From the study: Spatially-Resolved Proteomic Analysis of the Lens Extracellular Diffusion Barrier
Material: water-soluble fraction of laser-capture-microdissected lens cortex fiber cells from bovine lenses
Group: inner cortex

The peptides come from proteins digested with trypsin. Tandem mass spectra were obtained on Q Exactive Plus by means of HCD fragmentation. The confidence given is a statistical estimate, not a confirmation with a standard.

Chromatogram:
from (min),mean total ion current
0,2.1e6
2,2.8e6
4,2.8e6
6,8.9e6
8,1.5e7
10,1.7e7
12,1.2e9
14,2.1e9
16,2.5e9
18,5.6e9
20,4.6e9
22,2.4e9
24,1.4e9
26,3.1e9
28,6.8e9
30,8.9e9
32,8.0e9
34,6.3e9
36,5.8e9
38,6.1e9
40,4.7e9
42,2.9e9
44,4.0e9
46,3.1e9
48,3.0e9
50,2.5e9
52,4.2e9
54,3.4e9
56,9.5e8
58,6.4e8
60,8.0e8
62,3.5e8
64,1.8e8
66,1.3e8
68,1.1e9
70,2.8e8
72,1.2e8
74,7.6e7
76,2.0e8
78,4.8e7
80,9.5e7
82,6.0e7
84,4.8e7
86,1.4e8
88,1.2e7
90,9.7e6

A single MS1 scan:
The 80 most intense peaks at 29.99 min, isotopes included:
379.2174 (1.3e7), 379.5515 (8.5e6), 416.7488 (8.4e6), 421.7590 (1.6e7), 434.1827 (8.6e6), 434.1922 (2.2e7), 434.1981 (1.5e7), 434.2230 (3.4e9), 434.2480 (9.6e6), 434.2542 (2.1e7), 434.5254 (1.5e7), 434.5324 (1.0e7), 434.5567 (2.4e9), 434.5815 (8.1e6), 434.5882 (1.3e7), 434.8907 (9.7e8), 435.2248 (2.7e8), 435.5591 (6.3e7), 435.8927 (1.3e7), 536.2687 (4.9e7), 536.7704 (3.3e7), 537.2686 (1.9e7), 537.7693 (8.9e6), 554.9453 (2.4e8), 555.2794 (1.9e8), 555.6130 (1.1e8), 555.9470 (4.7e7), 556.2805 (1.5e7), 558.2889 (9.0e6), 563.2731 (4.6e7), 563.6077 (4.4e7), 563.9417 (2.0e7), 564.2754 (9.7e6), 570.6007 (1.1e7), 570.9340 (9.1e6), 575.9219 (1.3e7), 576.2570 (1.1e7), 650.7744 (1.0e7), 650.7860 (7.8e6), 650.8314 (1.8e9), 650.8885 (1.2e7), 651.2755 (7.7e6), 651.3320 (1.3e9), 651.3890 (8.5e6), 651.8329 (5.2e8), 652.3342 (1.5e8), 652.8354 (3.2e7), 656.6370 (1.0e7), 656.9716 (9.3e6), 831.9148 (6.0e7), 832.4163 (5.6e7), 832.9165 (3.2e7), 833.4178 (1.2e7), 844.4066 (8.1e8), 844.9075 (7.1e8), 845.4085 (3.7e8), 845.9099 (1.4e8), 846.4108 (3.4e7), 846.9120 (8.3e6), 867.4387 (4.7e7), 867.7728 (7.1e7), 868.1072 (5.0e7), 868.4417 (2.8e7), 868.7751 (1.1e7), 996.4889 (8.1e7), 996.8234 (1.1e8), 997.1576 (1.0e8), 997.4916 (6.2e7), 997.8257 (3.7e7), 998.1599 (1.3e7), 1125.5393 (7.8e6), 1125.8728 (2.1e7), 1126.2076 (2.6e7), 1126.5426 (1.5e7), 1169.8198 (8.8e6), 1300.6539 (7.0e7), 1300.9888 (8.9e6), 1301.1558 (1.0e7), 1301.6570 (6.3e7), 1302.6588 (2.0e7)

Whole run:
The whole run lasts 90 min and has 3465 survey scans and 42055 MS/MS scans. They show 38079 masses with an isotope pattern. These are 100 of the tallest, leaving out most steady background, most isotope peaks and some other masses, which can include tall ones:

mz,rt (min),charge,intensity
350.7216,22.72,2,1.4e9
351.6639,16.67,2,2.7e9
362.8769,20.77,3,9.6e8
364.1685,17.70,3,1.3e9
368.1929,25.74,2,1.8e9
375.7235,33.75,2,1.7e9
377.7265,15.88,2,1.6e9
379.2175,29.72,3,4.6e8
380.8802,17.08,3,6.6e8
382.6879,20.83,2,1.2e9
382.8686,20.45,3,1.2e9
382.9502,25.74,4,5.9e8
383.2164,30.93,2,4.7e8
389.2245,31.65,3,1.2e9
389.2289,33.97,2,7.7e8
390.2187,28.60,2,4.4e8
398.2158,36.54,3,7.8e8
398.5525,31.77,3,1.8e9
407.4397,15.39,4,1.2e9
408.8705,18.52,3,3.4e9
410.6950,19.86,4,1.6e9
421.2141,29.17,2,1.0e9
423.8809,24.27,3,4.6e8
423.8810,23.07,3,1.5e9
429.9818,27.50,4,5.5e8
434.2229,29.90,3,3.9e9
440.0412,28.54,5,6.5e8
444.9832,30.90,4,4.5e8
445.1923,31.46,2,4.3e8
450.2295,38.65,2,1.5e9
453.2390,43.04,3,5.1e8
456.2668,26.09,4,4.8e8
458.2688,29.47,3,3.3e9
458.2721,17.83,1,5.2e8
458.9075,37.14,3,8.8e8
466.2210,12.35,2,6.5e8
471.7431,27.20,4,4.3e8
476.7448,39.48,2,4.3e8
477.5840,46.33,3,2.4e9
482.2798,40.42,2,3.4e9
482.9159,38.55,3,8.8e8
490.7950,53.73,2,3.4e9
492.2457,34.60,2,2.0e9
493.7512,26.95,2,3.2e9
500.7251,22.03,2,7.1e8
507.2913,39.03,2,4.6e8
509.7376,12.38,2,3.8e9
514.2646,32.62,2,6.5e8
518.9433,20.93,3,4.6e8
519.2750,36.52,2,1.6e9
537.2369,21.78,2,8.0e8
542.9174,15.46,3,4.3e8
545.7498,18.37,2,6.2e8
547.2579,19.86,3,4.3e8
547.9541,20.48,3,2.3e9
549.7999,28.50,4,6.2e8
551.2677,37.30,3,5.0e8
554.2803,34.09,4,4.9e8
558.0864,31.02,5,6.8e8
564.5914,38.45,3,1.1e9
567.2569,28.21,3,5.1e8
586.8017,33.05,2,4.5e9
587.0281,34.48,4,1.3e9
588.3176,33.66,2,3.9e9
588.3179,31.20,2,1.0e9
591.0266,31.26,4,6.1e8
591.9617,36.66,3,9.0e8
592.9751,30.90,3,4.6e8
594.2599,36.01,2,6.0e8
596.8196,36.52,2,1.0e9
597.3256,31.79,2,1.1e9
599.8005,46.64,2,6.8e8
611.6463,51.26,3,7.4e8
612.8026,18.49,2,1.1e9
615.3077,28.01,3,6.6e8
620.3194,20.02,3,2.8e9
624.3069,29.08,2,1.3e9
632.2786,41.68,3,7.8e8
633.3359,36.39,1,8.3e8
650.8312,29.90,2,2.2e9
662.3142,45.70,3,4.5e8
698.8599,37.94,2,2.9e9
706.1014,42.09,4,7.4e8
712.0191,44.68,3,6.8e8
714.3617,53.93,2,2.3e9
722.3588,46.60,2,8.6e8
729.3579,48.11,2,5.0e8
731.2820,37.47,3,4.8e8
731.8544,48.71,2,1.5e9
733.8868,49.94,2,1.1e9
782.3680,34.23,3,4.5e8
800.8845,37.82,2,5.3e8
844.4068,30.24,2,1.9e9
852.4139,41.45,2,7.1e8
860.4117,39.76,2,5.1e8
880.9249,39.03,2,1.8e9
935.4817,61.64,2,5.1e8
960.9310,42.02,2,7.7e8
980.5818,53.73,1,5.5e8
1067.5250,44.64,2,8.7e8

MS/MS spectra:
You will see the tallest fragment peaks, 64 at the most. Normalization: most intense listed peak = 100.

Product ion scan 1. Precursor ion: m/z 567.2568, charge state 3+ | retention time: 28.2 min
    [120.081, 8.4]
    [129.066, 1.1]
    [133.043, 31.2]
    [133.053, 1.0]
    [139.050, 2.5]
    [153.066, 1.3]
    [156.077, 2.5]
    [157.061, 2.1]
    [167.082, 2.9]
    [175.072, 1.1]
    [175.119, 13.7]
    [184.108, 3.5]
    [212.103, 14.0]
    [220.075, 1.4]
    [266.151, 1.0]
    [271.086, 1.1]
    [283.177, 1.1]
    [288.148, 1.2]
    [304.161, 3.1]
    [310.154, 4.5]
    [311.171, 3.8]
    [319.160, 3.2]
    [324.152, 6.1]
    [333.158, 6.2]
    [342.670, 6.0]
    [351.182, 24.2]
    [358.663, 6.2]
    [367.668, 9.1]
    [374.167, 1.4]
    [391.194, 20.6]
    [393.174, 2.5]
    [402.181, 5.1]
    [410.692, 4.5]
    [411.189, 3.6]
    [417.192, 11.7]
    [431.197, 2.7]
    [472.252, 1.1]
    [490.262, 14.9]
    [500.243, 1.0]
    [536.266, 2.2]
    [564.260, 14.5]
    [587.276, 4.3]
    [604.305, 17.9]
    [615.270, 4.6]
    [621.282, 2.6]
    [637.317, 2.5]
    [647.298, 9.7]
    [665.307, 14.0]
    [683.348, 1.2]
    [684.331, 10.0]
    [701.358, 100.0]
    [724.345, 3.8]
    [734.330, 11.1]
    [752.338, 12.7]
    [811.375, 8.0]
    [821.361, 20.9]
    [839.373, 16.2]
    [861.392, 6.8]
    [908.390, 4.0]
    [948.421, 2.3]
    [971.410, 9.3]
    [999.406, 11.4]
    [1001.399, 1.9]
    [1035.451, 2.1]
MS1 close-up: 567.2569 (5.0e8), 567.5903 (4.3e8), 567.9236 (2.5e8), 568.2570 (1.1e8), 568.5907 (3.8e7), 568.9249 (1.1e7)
Assignment: RMEFTSSC(+57.02)PNVSER
Certainty: 99%
Protein: Beta-crystallin A3 (CRYBA1, P11843)
Explained peaks:
ion	m/z
y1	175.119
y2	304.161
y3	391.194
y4	490.262
y5	604.305
y6	701.358
y6++	351.182
y7	861.392
y7++	431.197
y8	948.421
y9	1035.451
b2	288.148
b3	417.192
b4	564.260
b5	665.307
b5++	333.158
b6	752.338
b7	839.373
b8	999.406
y3-NH3	374.167
y4-H2O	472.252
y5-NH3	587.276
y6-H2O	683.348
y6-NH3	684.331
y6-NH3++	342.670
b5-H2O	647.298
b5-H2O++	324.152
b6-H2O	734.330
b6-H2O++	367.668
b7-H2O	821.361
b7-H2O++	411.189
a4	536.266
a5	637.317
a6	724.345
a7	811.375
a8	971.410
SS-H2O internal	157.061
SS internal	175.072
PN-CO internal	184.108
PN internal	212.103
PNV internal	311.171
imm(F)	120.081
imm(C(cam))	133.043

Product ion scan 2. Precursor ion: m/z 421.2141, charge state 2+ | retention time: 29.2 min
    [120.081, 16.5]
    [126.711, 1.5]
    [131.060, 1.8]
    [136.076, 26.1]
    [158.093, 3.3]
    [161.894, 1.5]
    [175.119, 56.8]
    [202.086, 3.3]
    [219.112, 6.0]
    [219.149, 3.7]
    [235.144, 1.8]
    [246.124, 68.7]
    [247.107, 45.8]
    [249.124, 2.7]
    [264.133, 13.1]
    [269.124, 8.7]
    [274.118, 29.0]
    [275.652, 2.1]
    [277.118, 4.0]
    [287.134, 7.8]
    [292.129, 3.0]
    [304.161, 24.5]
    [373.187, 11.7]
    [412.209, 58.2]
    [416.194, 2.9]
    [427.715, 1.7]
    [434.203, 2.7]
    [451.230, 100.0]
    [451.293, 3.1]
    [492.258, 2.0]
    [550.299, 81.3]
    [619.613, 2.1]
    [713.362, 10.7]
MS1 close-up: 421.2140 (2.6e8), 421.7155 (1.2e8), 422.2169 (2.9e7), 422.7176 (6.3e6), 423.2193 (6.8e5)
Assignment: GFVSFER
Certainty: 50%
Protein: Polyadenylate-binding protein 1 (PABPC1, P61286), if the peptide is right
Explained peaks:
ion	m/z
y1	175.119
y3	451.230
b3	304.161
y1-NH3	158.093
y2-NH3	287.134
y3-NH3	434.203
b4-H2O	373.187
parent-H2O++	412.209
FE-CO internal	249.124
FE internal	277.118
imm(F)	120.081

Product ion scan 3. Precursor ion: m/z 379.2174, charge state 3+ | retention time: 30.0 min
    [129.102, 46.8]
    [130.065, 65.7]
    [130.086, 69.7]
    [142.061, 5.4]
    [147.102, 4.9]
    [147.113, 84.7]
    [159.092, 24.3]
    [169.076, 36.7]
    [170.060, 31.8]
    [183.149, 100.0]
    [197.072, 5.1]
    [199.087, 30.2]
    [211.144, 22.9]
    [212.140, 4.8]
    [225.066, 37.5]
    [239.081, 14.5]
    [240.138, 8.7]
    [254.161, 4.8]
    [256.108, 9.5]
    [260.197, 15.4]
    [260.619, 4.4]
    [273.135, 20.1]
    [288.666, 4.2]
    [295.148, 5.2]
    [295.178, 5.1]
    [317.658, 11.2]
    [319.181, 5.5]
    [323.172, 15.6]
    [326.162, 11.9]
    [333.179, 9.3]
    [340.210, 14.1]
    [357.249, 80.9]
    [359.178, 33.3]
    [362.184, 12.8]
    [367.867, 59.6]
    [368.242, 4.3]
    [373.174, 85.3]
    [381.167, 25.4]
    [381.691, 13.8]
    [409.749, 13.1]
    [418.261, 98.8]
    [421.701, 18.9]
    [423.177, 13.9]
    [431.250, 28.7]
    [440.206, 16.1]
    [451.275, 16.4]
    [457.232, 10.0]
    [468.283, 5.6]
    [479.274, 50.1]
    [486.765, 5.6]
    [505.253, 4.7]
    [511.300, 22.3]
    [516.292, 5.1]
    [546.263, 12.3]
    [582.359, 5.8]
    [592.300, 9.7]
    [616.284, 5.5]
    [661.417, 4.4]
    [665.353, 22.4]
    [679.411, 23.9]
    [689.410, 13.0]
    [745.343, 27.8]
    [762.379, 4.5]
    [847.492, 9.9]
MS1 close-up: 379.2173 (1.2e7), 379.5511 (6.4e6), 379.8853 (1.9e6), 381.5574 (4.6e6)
Assignment: NWRPPQPIK
Certainty: 99%
Protein: Carbonic anhydrase 3 (CA3, Q3SZX4)
Explained peaks:
ion	m/z
y1	147.113
y2	260.197
y3	357.249
y5	582.359
y6	679.411
y6++	340.210
y7++	418.261
y8++	511.300
b3	457.232
y1-H2O	129.102
y1-NH3	130.086
y4-NH3	468.283
y7-NH3++	409.749
b3-NH3	440.206
b5-NH3++	317.658
b6-NH3++	381.691
a2	273.135
PPQ internal	323.172
RPPQ internal	479.274
imm(W)	159.092

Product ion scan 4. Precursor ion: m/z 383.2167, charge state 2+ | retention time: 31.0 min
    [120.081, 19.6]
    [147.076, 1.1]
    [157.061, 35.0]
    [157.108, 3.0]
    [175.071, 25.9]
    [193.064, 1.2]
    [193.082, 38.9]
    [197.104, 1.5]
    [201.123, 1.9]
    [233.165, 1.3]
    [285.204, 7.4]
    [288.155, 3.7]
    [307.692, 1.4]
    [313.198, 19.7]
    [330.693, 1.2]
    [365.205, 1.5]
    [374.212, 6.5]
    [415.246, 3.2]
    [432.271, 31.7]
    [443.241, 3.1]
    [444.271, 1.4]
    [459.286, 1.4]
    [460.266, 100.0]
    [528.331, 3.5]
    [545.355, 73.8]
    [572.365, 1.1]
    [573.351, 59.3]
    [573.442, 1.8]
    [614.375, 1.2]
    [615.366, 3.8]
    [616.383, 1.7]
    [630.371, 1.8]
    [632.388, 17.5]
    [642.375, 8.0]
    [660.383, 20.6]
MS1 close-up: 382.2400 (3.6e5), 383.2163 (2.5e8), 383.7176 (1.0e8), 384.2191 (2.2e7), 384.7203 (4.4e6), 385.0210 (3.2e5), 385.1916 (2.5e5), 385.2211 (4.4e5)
Assignment: RGVFLSS
Certainty: 98%
Protein: Beta-crystallin B3 (CRYBB3, P19141)
Explained peaks:
ion	m/z
y2	193.082
b3	313.198
b4	460.266
b5	573.351
b6	660.383
b6++	330.693
y2-H2O	175.071
y3-H2O	288.155
b2-NH3	197.104
b4-NH3	443.241
b6-H2O	642.375
a3	285.204
a4	432.271
a5	545.355
a6	632.388
parent-H2O++	374.212
LS internal	201.123
imm(F)	120.081

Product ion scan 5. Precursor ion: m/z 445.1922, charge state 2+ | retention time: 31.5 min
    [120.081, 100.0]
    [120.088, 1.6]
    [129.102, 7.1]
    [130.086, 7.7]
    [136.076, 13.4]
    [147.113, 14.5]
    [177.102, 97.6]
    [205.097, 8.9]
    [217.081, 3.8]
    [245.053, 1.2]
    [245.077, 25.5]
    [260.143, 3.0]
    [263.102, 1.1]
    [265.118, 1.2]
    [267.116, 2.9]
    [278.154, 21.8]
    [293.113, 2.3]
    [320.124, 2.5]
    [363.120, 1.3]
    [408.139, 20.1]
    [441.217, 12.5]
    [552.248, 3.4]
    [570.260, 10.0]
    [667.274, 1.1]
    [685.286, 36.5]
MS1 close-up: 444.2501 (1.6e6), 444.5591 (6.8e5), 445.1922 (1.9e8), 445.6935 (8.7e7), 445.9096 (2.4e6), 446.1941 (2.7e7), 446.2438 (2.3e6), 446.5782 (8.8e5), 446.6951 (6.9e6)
Assignment: GFDEYMK
Certainty: 99%
Protein: Fatty acid-binding protein 5 (FABP5, P55052)
Explained peaks:
ion	m/z
y1	147.113
y2	278.154
y3	441.217
y4	570.260
y5	685.286
b2	205.097
b3	320.124
y1-H2O	129.102
y1-NH3	130.086
y2-H2O	260.143
y4-H2O	552.248
y5-H2O	667.274
a2	177.102
DE-CO internal	217.081
DE internal	245.077
FD internal	263.102
EY-CO internal	265.118
EY internal	293.113
DEY internal	408.139
imm(F)	120.081
imm(Y)	136.076

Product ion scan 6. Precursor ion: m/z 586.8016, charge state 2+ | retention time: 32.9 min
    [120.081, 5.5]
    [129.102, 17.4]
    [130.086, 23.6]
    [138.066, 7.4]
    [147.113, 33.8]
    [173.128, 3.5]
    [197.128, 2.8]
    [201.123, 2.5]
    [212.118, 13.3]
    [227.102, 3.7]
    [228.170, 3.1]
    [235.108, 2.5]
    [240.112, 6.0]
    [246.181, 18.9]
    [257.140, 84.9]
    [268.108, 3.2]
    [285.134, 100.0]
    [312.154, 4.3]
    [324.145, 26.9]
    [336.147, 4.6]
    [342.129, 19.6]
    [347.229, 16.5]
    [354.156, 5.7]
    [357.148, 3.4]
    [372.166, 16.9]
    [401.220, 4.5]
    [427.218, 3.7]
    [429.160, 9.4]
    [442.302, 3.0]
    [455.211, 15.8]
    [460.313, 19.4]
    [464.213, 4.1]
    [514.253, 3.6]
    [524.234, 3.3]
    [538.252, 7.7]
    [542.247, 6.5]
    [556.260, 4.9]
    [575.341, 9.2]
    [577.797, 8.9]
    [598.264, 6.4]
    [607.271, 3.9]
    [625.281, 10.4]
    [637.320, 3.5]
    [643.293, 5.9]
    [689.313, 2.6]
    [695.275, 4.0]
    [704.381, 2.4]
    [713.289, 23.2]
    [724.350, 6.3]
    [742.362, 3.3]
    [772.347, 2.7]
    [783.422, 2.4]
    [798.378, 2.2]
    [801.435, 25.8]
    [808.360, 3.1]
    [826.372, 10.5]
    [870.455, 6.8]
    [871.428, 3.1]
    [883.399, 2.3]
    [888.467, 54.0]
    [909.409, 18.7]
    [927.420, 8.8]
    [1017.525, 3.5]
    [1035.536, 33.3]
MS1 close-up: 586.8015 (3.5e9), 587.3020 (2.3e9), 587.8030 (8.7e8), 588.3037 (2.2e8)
Assignment: HFSPEDLTVK
Certainty: 99%
Protein: Alpha-crystallin A chain (CRYAA, P02470)
Explained peaks:
ion	m/z
y1	147.113
y2	246.181
y3	347.229
y4	460.313
y5	575.341
y6	704.381
y7	801.435
y7++	401.220
y8	888.467
y9	1035.536
b2	285.134
b3	372.166
b5	598.264
b6	713.289
b6++	357.148
b7	826.372
b8	927.420
b8++	464.213
y1-H2O	129.102
y1-NH3	130.086
y2-H2O	228.170
y4-H2O	442.302
y7-H2O	783.422
y8-H2O	870.455
y9-H2O	1017.525
b3-H2O	354.156
b6-H2O	695.275
b7-H2O	808.360
b8-H2O	909.409
b8-H2O++	455.211
a2	257.140
a7	798.378
parent-H2O++	577.797
TV-CO internal	173.128
TV internal	201.123
PE internal	227.102
FS internal	235.108
PED internal	342.129
SPED internal	429.160
PEDLT internal	556.260
imm(F)	120.081

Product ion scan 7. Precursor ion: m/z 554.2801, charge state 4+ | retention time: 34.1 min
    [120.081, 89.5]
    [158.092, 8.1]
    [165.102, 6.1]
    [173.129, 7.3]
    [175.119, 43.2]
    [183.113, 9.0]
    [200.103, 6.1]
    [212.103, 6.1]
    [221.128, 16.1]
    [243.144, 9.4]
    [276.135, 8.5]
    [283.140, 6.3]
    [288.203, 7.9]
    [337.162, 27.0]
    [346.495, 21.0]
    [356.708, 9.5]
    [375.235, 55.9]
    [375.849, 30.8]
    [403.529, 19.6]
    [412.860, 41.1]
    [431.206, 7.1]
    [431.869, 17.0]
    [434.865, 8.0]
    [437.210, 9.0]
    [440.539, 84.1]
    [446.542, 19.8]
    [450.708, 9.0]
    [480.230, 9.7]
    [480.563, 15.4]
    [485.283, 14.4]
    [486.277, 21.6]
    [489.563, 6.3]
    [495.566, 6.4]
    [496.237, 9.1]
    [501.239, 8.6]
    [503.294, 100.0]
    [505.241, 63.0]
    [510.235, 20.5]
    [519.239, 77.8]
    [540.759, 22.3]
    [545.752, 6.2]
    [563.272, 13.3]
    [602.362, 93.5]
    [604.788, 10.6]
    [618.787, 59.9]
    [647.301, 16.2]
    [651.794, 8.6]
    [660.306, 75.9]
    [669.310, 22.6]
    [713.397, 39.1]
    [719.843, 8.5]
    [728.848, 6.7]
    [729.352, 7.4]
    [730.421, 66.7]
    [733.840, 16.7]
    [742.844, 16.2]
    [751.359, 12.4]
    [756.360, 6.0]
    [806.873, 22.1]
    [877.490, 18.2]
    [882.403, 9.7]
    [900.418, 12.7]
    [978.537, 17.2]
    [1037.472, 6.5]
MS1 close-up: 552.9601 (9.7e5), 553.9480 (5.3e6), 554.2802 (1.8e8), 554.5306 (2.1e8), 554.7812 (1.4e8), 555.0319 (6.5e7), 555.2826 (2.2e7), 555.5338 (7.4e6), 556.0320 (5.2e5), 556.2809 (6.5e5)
Assignment: HFREWGSHAQTFQVQSIR
Certainty: 99%
Protein: Beta-crystallin A4 (CRYBA4, P11842)
Explained peaks:
ion	m/z
y1	175.119
y2	288.203
y3	375.235
y4	503.294
y5	602.362
y6	730.421
y7	877.490
y8	978.537
b5	756.360
b7	900.418
b7++	450.708
b8	1037.472
b8++	519.239
b8+++	346.495
b10++	618.787
b10+++	412.860
b11++	669.310
b11+++	446.542
b12++	742.844
b12+++	495.566
b13++	806.873
y1-NH3	158.092
y4-H2O	485.283
y4-H2O++	243.144
y6-NH3	713.397
y6-H2O++	356.708
b7-H2O	882.403
b8-H2O++	510.235
b9-H2O++	545.752
b11-H2O++	660.306
b12-H2O++	733.840
AQ internal	200.103
FQ internal	276.135
HAQ internal	337.162
QTFQ internal	505.241
imm(F)	120.081

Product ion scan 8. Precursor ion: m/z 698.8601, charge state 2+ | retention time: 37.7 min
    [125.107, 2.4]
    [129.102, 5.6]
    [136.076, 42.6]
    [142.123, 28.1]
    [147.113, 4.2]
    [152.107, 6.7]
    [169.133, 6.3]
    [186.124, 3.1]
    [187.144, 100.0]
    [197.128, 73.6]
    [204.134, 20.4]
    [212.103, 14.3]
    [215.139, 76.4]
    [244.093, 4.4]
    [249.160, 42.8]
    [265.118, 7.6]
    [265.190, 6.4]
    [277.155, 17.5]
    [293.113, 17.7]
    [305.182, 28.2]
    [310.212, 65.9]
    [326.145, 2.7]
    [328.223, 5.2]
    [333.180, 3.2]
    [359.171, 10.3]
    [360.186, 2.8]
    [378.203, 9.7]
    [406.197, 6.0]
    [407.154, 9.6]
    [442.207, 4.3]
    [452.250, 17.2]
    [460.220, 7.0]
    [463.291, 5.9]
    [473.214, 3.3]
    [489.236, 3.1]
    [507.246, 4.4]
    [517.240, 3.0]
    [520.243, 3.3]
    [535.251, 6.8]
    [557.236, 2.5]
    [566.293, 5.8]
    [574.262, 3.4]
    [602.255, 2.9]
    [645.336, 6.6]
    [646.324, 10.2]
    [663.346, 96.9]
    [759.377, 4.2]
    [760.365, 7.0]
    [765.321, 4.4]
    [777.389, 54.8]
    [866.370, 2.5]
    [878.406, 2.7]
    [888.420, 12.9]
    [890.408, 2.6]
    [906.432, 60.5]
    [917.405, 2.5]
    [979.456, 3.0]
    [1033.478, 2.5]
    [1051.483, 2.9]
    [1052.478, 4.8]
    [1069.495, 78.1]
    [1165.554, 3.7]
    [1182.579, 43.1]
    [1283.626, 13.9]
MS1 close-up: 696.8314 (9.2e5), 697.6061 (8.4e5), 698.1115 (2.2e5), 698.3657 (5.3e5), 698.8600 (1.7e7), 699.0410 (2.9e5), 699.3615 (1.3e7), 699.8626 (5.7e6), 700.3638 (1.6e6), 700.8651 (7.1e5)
Assignment: ITLYENPNFTGK
Certainty: 99%
Protein: Beta-crystallin B2 (CRYBB2, P02522)
Explained peaks:
ion	m/z
y1	147.113
y2	204.134
y3	305.182
y4	452.250
y5	566.293
y6	663.346
y7	777.389
y8	906.432
y9	1069.495
y9++	535.251
y10	1182.579
y11	1283.626
b2	215.139
b3	328.223
y1-H2O	129.102
y2-H2O	186.124
y6-H2O	645.336
y6-NH3	646.324
y7-H2O	759.377
y7-NH3	760.365
y8-H2O	888.420
y9-H2O	1051.483
y10-NH3	1165.554
b2-H2O	197.128
b3-H2O	310.212
a2	187.144
NP internal	212.103
EN internal	244.093
LY-CO internal	249.160
YE-CO internal	265.118
LY internal	277.155
YE internal	293.113
NPN internal	326.145
PNF internal	359.171
TLY internal	378.203
LYE internal	406.197
YEN internal	407.154
PNFT internal	460.220
NPNF internal	473.214
TLYE internal	507.246
PNFTG internal	517.240
LYEN internal	520.243
imm(Y)	136.076

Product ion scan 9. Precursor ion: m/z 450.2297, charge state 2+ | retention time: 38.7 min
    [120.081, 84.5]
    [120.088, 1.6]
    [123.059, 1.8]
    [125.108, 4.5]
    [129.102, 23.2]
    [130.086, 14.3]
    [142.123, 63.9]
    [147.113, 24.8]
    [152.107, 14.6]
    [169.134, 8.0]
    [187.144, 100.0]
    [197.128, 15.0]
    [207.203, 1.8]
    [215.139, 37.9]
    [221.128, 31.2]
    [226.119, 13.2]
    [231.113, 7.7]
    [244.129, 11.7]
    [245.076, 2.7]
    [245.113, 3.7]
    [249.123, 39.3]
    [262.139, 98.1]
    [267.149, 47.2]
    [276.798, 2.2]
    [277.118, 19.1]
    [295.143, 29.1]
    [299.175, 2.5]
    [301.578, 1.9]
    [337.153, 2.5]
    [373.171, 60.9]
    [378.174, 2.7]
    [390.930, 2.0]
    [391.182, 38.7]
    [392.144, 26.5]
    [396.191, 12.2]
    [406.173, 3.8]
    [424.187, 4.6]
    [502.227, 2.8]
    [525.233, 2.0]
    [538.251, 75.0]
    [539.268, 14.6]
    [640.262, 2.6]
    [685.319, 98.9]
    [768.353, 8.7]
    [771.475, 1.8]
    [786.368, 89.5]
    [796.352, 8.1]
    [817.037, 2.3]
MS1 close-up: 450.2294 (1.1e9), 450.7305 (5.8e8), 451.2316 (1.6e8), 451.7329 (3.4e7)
Assignment: ITFFEDK
Certainty: 99%
Protein: Gamma-crystallin S (CRYGS, P06504)
Explained peaks:
ion	m/z
y1	147.113
y2	262.139
y3	391.182
y4	538.251
y5	685.319
y6	786.368
b2	215.139
y1-H2O	129.102
y1-NH3	130.086
y2-H2O	244.129
y2-NH3	245.113
y3-H2O	373.171
y6-H2O	768.353
b2-H2O	197.128
a2	187.144
TF-CO internal	221.128
TF-H2O internal	231.113
ED internal	245.076
TF internal	249.123
FF-CO internal	267.149
FE internal	277.118
FF internal	295.143
FED internal	392.144
TFF internal	396.191
FFE-H2O internal	406.173
FFE internal	424.187
TFFE internal	525.233
imm(F)	120.081

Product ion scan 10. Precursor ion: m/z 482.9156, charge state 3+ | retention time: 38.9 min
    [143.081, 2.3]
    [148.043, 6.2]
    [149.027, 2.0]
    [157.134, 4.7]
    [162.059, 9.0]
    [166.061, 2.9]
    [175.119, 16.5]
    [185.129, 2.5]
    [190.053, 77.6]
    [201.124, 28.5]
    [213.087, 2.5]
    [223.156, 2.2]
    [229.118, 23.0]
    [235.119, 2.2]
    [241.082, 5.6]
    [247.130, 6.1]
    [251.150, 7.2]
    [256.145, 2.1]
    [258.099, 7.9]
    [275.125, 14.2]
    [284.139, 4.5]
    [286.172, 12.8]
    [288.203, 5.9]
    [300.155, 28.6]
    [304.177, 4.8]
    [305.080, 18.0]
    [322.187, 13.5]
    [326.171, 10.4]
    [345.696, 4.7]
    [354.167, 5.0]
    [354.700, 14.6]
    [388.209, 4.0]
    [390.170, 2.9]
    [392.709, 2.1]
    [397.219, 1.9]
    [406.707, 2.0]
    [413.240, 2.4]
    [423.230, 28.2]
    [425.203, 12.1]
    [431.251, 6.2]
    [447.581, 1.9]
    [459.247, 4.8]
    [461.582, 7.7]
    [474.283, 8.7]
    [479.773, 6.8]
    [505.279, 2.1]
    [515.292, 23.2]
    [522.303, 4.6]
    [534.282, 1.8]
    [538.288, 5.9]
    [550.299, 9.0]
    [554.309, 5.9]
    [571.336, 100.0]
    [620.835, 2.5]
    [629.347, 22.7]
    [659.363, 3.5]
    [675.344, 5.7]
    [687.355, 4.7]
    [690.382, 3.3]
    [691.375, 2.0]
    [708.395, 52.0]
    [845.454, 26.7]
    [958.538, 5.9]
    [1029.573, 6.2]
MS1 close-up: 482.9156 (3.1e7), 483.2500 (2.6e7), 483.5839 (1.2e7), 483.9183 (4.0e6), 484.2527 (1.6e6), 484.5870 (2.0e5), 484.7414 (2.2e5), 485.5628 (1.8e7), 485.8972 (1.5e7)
Assignment: (+42.01)-M(+15.99)DIAIHHPWIR
Certainty: 99%
Protein: Alpha-crystallin B chain (CRYAB, P02510)
Explained peaks:
ion	m/z
y1	175.119
y2	288.203
y3	474.283
y4	571.336
y4++	286.172
y5	708.395
y5++	354.700
y6	845.454
y6++	423.230
y7	958.538
y7++	479.773
y8	1029.573
y8++	515.292
y10++	629.347
b1	190.053
b2	305.080
y4-NH3	554.309
y5-NH3	691.375
y10-NH3++	620.835
b2-CH4SO	241.082
b3-CH4SO	354.167
b4-CH4SO	425.203
b5-CH4SO	538.288
b6-CH4SO	675.344
a1	162.059
a3	390.170
parent-CH4SO+++	461.582
IA-CO internal	157.134
IA internal	185.129
DI-CO internal	201.124
IH-CO internal	223.156
DI internal	229.118
HP internal	235.119
HH-CO internal	247.130
IH internal	251.150
PW-CO internal	256.145
HH internal	275.125
PW internal	284.139
DIA internal	300.155
AIH internal	322.187
IHH internal	388.209
DIAI internal	413.240
AIHH internal	459.247
HPWI internal	534.282

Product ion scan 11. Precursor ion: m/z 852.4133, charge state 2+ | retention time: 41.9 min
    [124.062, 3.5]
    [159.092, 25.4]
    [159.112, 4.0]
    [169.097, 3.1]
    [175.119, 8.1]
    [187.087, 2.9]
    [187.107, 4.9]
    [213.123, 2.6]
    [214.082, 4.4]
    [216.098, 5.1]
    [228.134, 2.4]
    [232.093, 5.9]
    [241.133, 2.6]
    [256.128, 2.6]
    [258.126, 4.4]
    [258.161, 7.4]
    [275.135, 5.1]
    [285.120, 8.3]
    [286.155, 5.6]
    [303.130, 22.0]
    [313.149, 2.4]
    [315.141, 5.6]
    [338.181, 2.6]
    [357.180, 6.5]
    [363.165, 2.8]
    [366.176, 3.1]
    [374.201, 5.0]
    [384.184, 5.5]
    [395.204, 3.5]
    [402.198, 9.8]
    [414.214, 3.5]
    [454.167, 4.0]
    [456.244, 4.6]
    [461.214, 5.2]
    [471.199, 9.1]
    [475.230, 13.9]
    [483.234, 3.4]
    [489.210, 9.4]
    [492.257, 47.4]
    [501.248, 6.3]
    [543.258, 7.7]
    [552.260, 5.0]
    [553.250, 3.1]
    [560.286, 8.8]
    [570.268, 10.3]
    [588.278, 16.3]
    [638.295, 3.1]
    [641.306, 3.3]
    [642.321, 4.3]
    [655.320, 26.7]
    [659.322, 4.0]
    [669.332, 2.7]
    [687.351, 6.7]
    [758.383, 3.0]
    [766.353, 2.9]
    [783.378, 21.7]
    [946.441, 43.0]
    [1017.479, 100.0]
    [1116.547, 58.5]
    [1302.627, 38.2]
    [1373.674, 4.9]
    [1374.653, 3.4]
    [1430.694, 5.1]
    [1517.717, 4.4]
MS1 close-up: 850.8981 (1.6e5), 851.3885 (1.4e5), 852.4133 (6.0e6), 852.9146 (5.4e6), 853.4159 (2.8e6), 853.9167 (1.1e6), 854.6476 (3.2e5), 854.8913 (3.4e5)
Assignment: VSSGAWVAYQYPGYR
Certainty: 99%
Protein: Beta-crystallin A2 (CRYBA2, P26444)
Explained peaks:
ion	m/z
y1	175.119
y2	338.181
y3	395.204
y4	492.257
y5	655.320
y6	783.378
y7	946.441
y8	1017.479
y9	1116.547
y10	1302.627
y11	1373.674
y12	1430.694
y13	1517.717
b2	187.107
b5	402.198
b6	588.278
b7	687.351
b8	758.383
y4-NH3	475.230
y5-NH3	638.295
y6-NH3	766.353
b2-H2O	169.097
b3-H2O	256.128
b4-H2O	313.149
b5-H2O	384.184
b6-H2O	570.268
b7-H2O	669.332
a2	159.112
a5	374.201
a6	560.286
SSG-H2O internal	214.082
SGA internal	216.098
SSG internal	232.093
AW internal	258.126
WV-CO internal	258.161
WV internal	286.155
SSGA internal	303.130
AYQ internal	363.165
GAWV internal	414.214
imm(W)	159.092

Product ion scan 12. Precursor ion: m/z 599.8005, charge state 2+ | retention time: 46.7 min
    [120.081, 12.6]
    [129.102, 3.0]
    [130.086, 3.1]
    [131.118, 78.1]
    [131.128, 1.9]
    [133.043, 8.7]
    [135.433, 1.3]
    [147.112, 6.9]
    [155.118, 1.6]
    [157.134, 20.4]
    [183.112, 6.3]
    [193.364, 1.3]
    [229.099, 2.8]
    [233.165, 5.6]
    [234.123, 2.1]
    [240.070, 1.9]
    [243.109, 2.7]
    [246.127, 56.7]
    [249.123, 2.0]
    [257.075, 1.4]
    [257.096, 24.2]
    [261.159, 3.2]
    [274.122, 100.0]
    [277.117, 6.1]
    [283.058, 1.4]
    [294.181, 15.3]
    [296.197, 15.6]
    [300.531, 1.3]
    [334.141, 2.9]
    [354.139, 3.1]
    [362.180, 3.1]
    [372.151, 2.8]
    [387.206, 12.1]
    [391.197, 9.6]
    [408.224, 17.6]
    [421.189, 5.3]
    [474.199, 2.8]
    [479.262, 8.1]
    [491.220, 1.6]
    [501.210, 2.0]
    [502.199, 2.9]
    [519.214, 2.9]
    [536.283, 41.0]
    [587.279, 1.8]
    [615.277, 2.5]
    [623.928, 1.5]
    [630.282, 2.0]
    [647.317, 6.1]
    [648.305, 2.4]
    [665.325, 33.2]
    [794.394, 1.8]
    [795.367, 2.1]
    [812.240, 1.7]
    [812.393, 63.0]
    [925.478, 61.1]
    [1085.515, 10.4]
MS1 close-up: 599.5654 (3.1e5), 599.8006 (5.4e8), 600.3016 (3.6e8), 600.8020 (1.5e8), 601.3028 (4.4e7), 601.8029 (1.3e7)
Assignment: LC(+57.02)LFEGANFK
Certainty: 99%
Protein: Beta-crystallin B1 (CRYBB1, P07318)
Explained peaks:
ion	m/z
y1	147.112
y2	294.181
y3	408.224
y4	479.262
y5	536.283
y6	665.325
y7	812.393
y8	925.478
y9	1085.515
b2	274.122
b3	387.206
y1-H2O	129.102
y1-NH3	130.086
y3-NH3	391.197
y6-H2O	647.317
y7-NH3	795.367
a2	246.127
LF-CO internal	233.165
GAN internal	243.109
FE-CO internal	249.123
LF internal	261.159
FE internal	277.117
FEG internal	334.141
EGAN internal	372.151
C(+57.02)LF internal	421.189
imm(F)	120.081
imm(C(cam))	133.043

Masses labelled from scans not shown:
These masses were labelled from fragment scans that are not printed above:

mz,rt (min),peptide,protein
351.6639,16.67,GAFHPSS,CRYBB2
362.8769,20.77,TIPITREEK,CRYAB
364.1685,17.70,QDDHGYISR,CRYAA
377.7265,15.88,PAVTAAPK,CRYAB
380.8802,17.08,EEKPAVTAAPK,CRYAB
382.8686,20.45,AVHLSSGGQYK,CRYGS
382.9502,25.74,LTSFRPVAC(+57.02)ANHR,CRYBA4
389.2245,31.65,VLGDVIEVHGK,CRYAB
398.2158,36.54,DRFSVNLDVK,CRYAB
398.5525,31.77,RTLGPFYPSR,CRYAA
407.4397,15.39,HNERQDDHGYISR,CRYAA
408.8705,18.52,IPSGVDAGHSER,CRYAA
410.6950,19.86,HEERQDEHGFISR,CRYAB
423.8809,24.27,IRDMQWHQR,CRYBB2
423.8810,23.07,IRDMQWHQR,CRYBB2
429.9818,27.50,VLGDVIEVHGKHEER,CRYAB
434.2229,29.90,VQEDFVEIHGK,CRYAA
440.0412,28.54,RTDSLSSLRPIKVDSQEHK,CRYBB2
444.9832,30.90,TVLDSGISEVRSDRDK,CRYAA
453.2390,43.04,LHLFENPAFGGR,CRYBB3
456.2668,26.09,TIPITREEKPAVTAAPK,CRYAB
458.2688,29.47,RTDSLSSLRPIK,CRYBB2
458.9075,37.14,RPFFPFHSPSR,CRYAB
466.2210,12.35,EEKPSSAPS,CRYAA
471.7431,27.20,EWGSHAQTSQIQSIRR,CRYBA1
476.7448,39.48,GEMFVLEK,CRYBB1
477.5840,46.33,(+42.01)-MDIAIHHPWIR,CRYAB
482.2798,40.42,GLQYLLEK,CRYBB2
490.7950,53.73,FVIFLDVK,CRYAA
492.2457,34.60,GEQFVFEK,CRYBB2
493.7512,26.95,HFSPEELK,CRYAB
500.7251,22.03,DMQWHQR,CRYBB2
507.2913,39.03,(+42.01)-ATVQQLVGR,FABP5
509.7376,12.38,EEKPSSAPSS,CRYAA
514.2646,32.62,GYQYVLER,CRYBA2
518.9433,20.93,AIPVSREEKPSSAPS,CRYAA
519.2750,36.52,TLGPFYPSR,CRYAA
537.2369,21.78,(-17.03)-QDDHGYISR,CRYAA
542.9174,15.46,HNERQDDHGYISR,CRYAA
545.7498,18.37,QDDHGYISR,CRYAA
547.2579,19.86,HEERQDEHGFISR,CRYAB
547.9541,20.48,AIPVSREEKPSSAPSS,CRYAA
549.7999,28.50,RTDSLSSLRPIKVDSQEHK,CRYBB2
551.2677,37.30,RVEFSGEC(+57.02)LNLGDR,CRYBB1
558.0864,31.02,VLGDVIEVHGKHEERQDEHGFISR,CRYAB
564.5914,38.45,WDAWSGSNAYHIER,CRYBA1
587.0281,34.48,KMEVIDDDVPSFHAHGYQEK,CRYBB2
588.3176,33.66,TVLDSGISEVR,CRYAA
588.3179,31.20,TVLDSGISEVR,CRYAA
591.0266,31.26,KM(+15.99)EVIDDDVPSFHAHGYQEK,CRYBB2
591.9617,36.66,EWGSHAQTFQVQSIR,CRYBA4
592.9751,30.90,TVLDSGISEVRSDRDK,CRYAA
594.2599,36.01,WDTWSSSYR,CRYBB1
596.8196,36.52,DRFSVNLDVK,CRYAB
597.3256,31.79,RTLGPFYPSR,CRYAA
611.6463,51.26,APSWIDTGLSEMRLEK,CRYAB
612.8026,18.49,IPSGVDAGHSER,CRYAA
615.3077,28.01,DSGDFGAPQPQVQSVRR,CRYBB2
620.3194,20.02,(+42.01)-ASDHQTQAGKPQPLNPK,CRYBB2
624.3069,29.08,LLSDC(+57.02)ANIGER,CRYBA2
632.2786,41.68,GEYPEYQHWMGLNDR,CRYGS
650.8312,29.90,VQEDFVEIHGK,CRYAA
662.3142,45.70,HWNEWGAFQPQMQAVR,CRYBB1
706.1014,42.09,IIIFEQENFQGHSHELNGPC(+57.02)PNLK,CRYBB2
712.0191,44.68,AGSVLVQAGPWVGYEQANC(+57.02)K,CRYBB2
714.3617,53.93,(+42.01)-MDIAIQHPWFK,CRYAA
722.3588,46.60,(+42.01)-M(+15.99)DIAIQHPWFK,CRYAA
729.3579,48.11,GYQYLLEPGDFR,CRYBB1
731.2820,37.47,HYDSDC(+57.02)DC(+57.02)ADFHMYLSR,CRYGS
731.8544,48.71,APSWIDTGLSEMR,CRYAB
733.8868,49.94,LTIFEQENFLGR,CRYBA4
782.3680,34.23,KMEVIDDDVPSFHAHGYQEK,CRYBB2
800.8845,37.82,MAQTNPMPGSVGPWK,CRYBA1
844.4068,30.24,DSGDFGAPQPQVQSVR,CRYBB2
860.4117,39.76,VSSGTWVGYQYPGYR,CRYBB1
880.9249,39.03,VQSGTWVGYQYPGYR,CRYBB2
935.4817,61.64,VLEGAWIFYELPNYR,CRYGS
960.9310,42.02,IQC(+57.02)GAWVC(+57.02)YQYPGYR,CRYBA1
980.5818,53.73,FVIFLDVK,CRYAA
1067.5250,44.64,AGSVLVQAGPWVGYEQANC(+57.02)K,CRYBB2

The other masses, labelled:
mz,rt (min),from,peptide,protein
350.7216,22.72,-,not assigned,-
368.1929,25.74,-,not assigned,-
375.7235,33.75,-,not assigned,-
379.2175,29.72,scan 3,NWRPPQPIK,CA3
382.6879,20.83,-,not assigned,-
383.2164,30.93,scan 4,RGVFLSS,CRYBB3
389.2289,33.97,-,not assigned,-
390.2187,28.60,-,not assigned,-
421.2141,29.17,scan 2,GFVSFER (uncertain),"PABPC1, if the peptide is right"
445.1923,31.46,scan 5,GFDEYMK,FABP5
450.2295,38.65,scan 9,ITFFEDK,CRYGS
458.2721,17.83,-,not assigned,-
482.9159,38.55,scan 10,(+42.01)-M(+15.99)DIAIHHPWIR,CRYAB
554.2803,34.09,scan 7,HFREWGSHAQTFQVQSIR,CRYBA4
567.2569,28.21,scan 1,RMEFTSSC(+57.02)PNVSER,CRYBA1
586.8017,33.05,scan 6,HFSPEDLTVK,CRYAA
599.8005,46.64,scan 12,LC(+57.02)LFEGANFK,CRYBB1
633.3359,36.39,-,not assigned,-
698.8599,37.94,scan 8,ITLYENPNFTGK,CRYBB2
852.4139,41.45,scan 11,VSSGAWVAYQYPGYR,CRYBA2

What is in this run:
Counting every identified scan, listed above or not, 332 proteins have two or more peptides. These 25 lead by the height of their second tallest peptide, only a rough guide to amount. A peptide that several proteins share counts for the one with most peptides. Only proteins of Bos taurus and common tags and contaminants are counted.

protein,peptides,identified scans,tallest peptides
"Alpha-crystallin A chain (CRYAA, P02470)",87,1909,4.5e9 3.9e9 3.9e9
"Beta-crystallin B2 (CRYBB2, P02522)",102,847,3.4e9 3.3e9 2.9e9
"Alpha-crystallin B chain (CRYAB, P02510)",83,913,3.2e9 2.4e9 1.6e9
"Beta-crystallin A3 (CRYBA1, P11843)",69,505,1.2e9 1.2e9 1.1e9
"Gamma-crystallin S (CRYGS, P06504)",59,341,1.5e9 1.2e9 7.8e8
"Beta-crystallin A4 (CRYBA4, P11842)",35,271,1.1e9 9.0e8 5.9e8
"Beta-crystallin A2 (CRYBA2, P26444)",36,201,1.3e9 7.1e8 6.5e8
"Beta-crystallin B1 (CRYBB1, P07318)",44,331,6.8e8 6.0e8 5.1e8
"Beta-crystallin B3 (CRYBB3, P19141)",55,304,5.1e8 4.7e8 3.6e8
"Fatty acid-binding protein 5 (FABP5, P55052)",17,98,4.6e8 4.3e8 4.2e8
"Carbonic anhydrase 3 (CA3, Q3SZX4)",28,155,4.6e8 3.4e8 3.4e8
"Zeta-crystallin (CRYZ, O97764)",27,106,2.9e8 2.9e8 2.1e8
"Actin, cytoplasmic 2 (ACTG1, P63258)",28,117,2.3e8 1.9e8 1.5e8
"Glutathione S-transferase Mu 1 (GSTM1, Q9N0V4)",33,130,1.9e8 1.7e8 1.6e8
"Phakinin (BFSP2, Q28177)",44,128,2.1e8 1.4e8 1.2e8
"Aldehyde dehydrogenase 1A1 (ALDH1A1, P48644)",36,147,1.7e8 1.3e8 1.1e8
"Filensin (BFSP1, Q06002)",80,250,1.4e8 1.2e8 1.0e8
"Vimentin (VIM, P48616)",55,170,1.3e8 1.2e8 8.1e7
"Alpha-enolase (ENO1, Q9XSJ4)",31,117,1.2e8 1.1e8 8.5e7
"Heat shock protein beta-1 (HSPB1, Q3T149)",26,119,1.3e8 1.0e8 8.5e7
"Protein S100-A4 (S100A4, P35466)",5,17,1.1e8 1.0e8 4.5e7
"Gamma-synuclein (SNCG, Q9NZ50)",11,35,9.2e7 8.4e7 7.1e7
"Glyceraldehyde-3-phosphate dehydrogenase (GAPDH, P10096)",22,81,8.1e7 7.9e7 7.5e7
"Lengsin (LGSN, F1MZE0)",26,76,9.7e7 6.6e7 4.1e7
"Galectin (GRIFIN, E1BEM8)",11,38,9.0e7 5.8e7 5.3e7

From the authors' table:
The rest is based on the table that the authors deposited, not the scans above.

# Bovine lens cortex soluble proteins: outer region 2 versus inner cortex

Bovine lens cortex was dissected by laser capture microdissection into zones set using a dye penetration experiment that marks an extracellular diffusion barrier between fiber cells. The soluble fractions of the second outer zone and the inner cortex are compared here. Deeper fibers are older and lose their organelles as they mature.

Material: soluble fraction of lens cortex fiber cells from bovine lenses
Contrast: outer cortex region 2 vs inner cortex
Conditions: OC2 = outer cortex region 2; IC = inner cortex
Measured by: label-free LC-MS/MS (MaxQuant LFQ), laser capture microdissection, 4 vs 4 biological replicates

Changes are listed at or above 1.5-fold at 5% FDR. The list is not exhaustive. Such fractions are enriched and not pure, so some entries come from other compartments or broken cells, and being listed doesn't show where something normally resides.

Of 509 proteins tested, 62 were higher and 15 lower in “OC2” than in “IC”.

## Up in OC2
AHNAK nucleoprotein (AHNAK) [A0A3Q1NE82]: 210×, 4/4 agree; Protein S100-A10 (S100A10) [P60902]: 30×, 4/4 agree; Tudor domain-containing protein 7 (TDRD7) [A6QLE1]: 10×, 4/4 agree; Periplakin (PPL) [F1N2K8]: 9.4×, 3/3 agree; Heat shock factor-binding protein 1 (HSBP1) [Q3ZC22]: 7.3×, 3/3 agree; STIP1 homology and U-box containing protein 1 (STUB1) [E1B7G3]: 7.1×, 2/2 agree; Tubulin beta-4A chain (TUBB4A) [Q3ZBU7]: 5.1×, 4/4 agree; Histone H3.3 (H3-3A/H3-5) [Q5E9F8]: 4.3×, 2/2 agree; Neural cell adhesion molecule 1 (NCAM1) [P31836]: 4.1×, 4/4 agree; Uncharacterized protein (LSAMP) [A0A3Q1MYV4]: 3.7×, 3/3 agree; Eukaryotic translation initiation factor 5A-1 (EIF5A) [Q6EWQ7]: 3.6×, 4/4 agree; Tubulin beta-5 chain (TUBB5) [Q2KJD0]: 3.4×, 4/4 agree; Isopentenyl-diphosphate Delta-isomerase 1 (IDI1) [Q1LZ95]: 3.3×, 2/2 agree; 15 kDa phosphoprotein enriched in astrocytes (PEA15) [Q0VCY8]: 3.1×, 4/4 agree; Calcyphosin (CAPS) [Q0VCC0]: 3.1×, 4/4 agree; Eukaryotic translation initiation factor 4C (EIF1AX) [Q32LC3]: 3×, 4/4 agree; Heterogeneous nuclear ribonucleoprotein F (HNRNPF) [Q5E9J1]: 3×, 3/3 agree; Thymosin beta-4 (TMSB4) [P62326]: 3×, 4/4 agree; Microtubule-associated protein 4 (MAP4) [P36225]: 2.9×, 4/4 agree; Tubulin beta-4B chain (TUBB4B) [Q3MHM5]: 2.8×, 4/4 agree; RNA transcription, translation and transport factor protein (RTRAF) [Q3T0S7]: 2.7×, 4/4 agree; Heat shock cognate 71 kDa protein (HSPA8) [P19120]: 2.7×, 4/4 agree; Tubulin beta-2B chain (TUBB2B) [Q6B856]: 2.6×, 4/4 agree.
Calmodulin (CALM) [P62157]: 2.6×, 4/4 agree; Vimentin (VIM) [P48616]: 2.4×, 4/4 agree; Periaxin (PRX) [E1BM58]: 2.3×, 4/4 agree; Adipogenesis regulatory factor (ADIRF) [A0A3Q1LUU1]: 2.3×, 4/4 agree; Dematin (DMTN) [Q08DM1]: 2.3×, 4/4 agree; Eukaryotic peptide chain release factor subunit 1 (ETF1) [Q0VCX5]: 2.3×, 4/4 agree; CHMP4B protein (CHMP4B) [Q08E32]: 2.2×, 4/4 agree; Cortactin (CTTN) [Q1RMR3]: 2.2×, 4/4 agree; cAMP-dependent protein kinase type I-alpha regulatory subunit (PRKAR1A) [P00514]: 2.1×, 4/4 agree; Neuronal cell adhesion molecule (NRCAM) [A0A3Q1MBI4]: 2.1×, 4/4 agree; Fibroblast growth factor 1 (FGF1) [P03968]: 2.1×, 2/2 agree; Eukaryotic translation initiation factor 5 (EIF5) [F1N0F7]: 2.1×, 4/4 agree; Histone-binding protein RBBP7 (RBBP7/RBBP4) [Q3SWX8]: 2×, 4/4 agree; Annexin A2 (ANXA2) [P04272]: 2×, 4/4 agree; Nexilin F-actin binding protein (NEXN) [E1BDF0]: 2×, 4/4 agree; Actin binding LIM protein 1 (ABLIM1) [F1MI97]: 1.9×, 4/4 agree; Uncharacterized protein (CDV3) [E1BEM3]: 1.9×, 4/4 agree; Heterogeneous nuclear ribonucleoprotein K (HNRNPK) [Q3T0D0]: 1.9×, 4/4 agree; Microtubule-associated protein RP/EB family member 1 (MAPRE1) [Q3ZBD9]: 1.9×, 4/4 agree; Heat shock 70 kDa protein 1A (HSPA1A/HSPA1B) [Q27975]: 1.8×, 4/4 agree; Protein S100 (S100A11) [A0A3Q1MFC3]: 1.8×, 3/3 agree; ANK_REP_REGION domain-containing protein (A0A3Q1MJH6): 1.8×, 4/4 agree; 14-3-3 protein theta (YWHAQ) [Q3SZI4]: 1.7×, 4/4 agree.
Erythrocyte membrane protein band 4.1 like 2 (EPB41L2) [A0A3Q1LWK1]: 1.7×, 4/4 agree; Small ribosomal subunit protein uS2 (RPSA) [P26452]: 1.7×, 4/4 agree; Calpastatin (CAST) [P20811]: 1.7×, 4/4 agree; Tight junction protein 1 (TJP1) [F1N2D3]: 1.6×, 4/4 agree; Elongation factor 1-alpha 1 (EEF1A1) [P68103]: 1.6×, 4/4 agree; Profilin-2 (PFN2) [Q09430]: 1.6×, 4/4 agree; Peptidyl-prolyl cis-trans isomerase FKBP3 (FKBP3) [P26884]: 1.6×, 2/2 agree; Plectin (PLEC) [A0A3Q1MRS3]: 1.6×, 4/4 agree; Ankyrin 2 (ANK2) [F1MQL2]: 1.6×, 4/4 agree; Ezrin (EZR) [P31976]: 1.6×, 4/4 agree; Protein FAM114A2 (FAM114A1) [A0A3Q1NHI6]: 1.5×, 4/4 agree; Cysteine and glycine-rich protein 1 (CSRP1) [Q3MHY1]: 1.5×, 4/4 agree; Protein 4.1 (EPB41) [Q9N179]: 1.5×, 4/4 agree; Calcipressin-2 (RCAN2) [Q3ZC15]: 1.5×, 4/4 agree.

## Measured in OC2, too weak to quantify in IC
ATP synthase F(1) complex catalytic subunit beta, mitochondrial (ATP5F1B) [P00829]: 4/4 replicates; ATP synthase F(1) complex subunit alpha, mitochondrial (ATP5F1A) [P19483]: 4/4 replicates.

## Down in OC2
Lens fiber membrane intrinsic protein (LIM2) [P20274]: 2.2×, 4/4 agree; Gamma-crystallin D (CRYGD) [P08209]: 1.9×, 4/4 agree; Cyclin-G1 (CCNG1) [Q5E9I1]: 1.9×, 3/3 agree; Glutathione S-transferase 3, mitochondrial (MGST3) [Q3T100]: 1.8×, 3/3 agree; Ras-related protein Rab-6B (RAB6B) [A6QR46]: 1.8×, 4/4 agree; Protein-L-isoaspartate(D-aspartate) O-methyltransferase (PCMT1) [P15246]: 1.6×, 4/4 agree; Gamma-crystallin B (CRYGB/CRYGA) [P02526]: 1.6×, 4/4 agree; Actin related protein 1A (ACTR1A) [F2Z4F0]: 1.6×, 4/4 agree; Proteasome subunit beta type-5 (PSMB5) [Q32KL2]: 1.6×, 4/4 agree; Aspartate aminotransferase, cytoplasmic (GOT1) [P33097]: 1.6×, 4/4 agree; Tubulin-specific chaperone A (TBCA) [P48427]: 1.6×, 4/4 agree.
Lengsin, lens protein with glutamine synthetase domain (LGSN) [F1MZE0]: 1.6×, 4/4 agree; ATP-dependent 6-phosphofructokinase, liver type (PFKL) [A1A4J1]: 1.5×, 4/4 agree; Heat shock protein beta-1 (HSPB1) [Q3T149]: 1.5×, 4/4 agree; T-complex protein 1 subunit gamma (CCT3) [Q3T0K2]: 1.5×, 4/4 agree.

The outer zone has much more AHNAK, its partner S100A10 and periplakin, and mitochondrial ATP synthase subunits are detected only there, consistent with organelles persisting in less mature fibers. Increases in the inner cortex are small and include gamma-crystallins D and B, LIM2 and lengsin.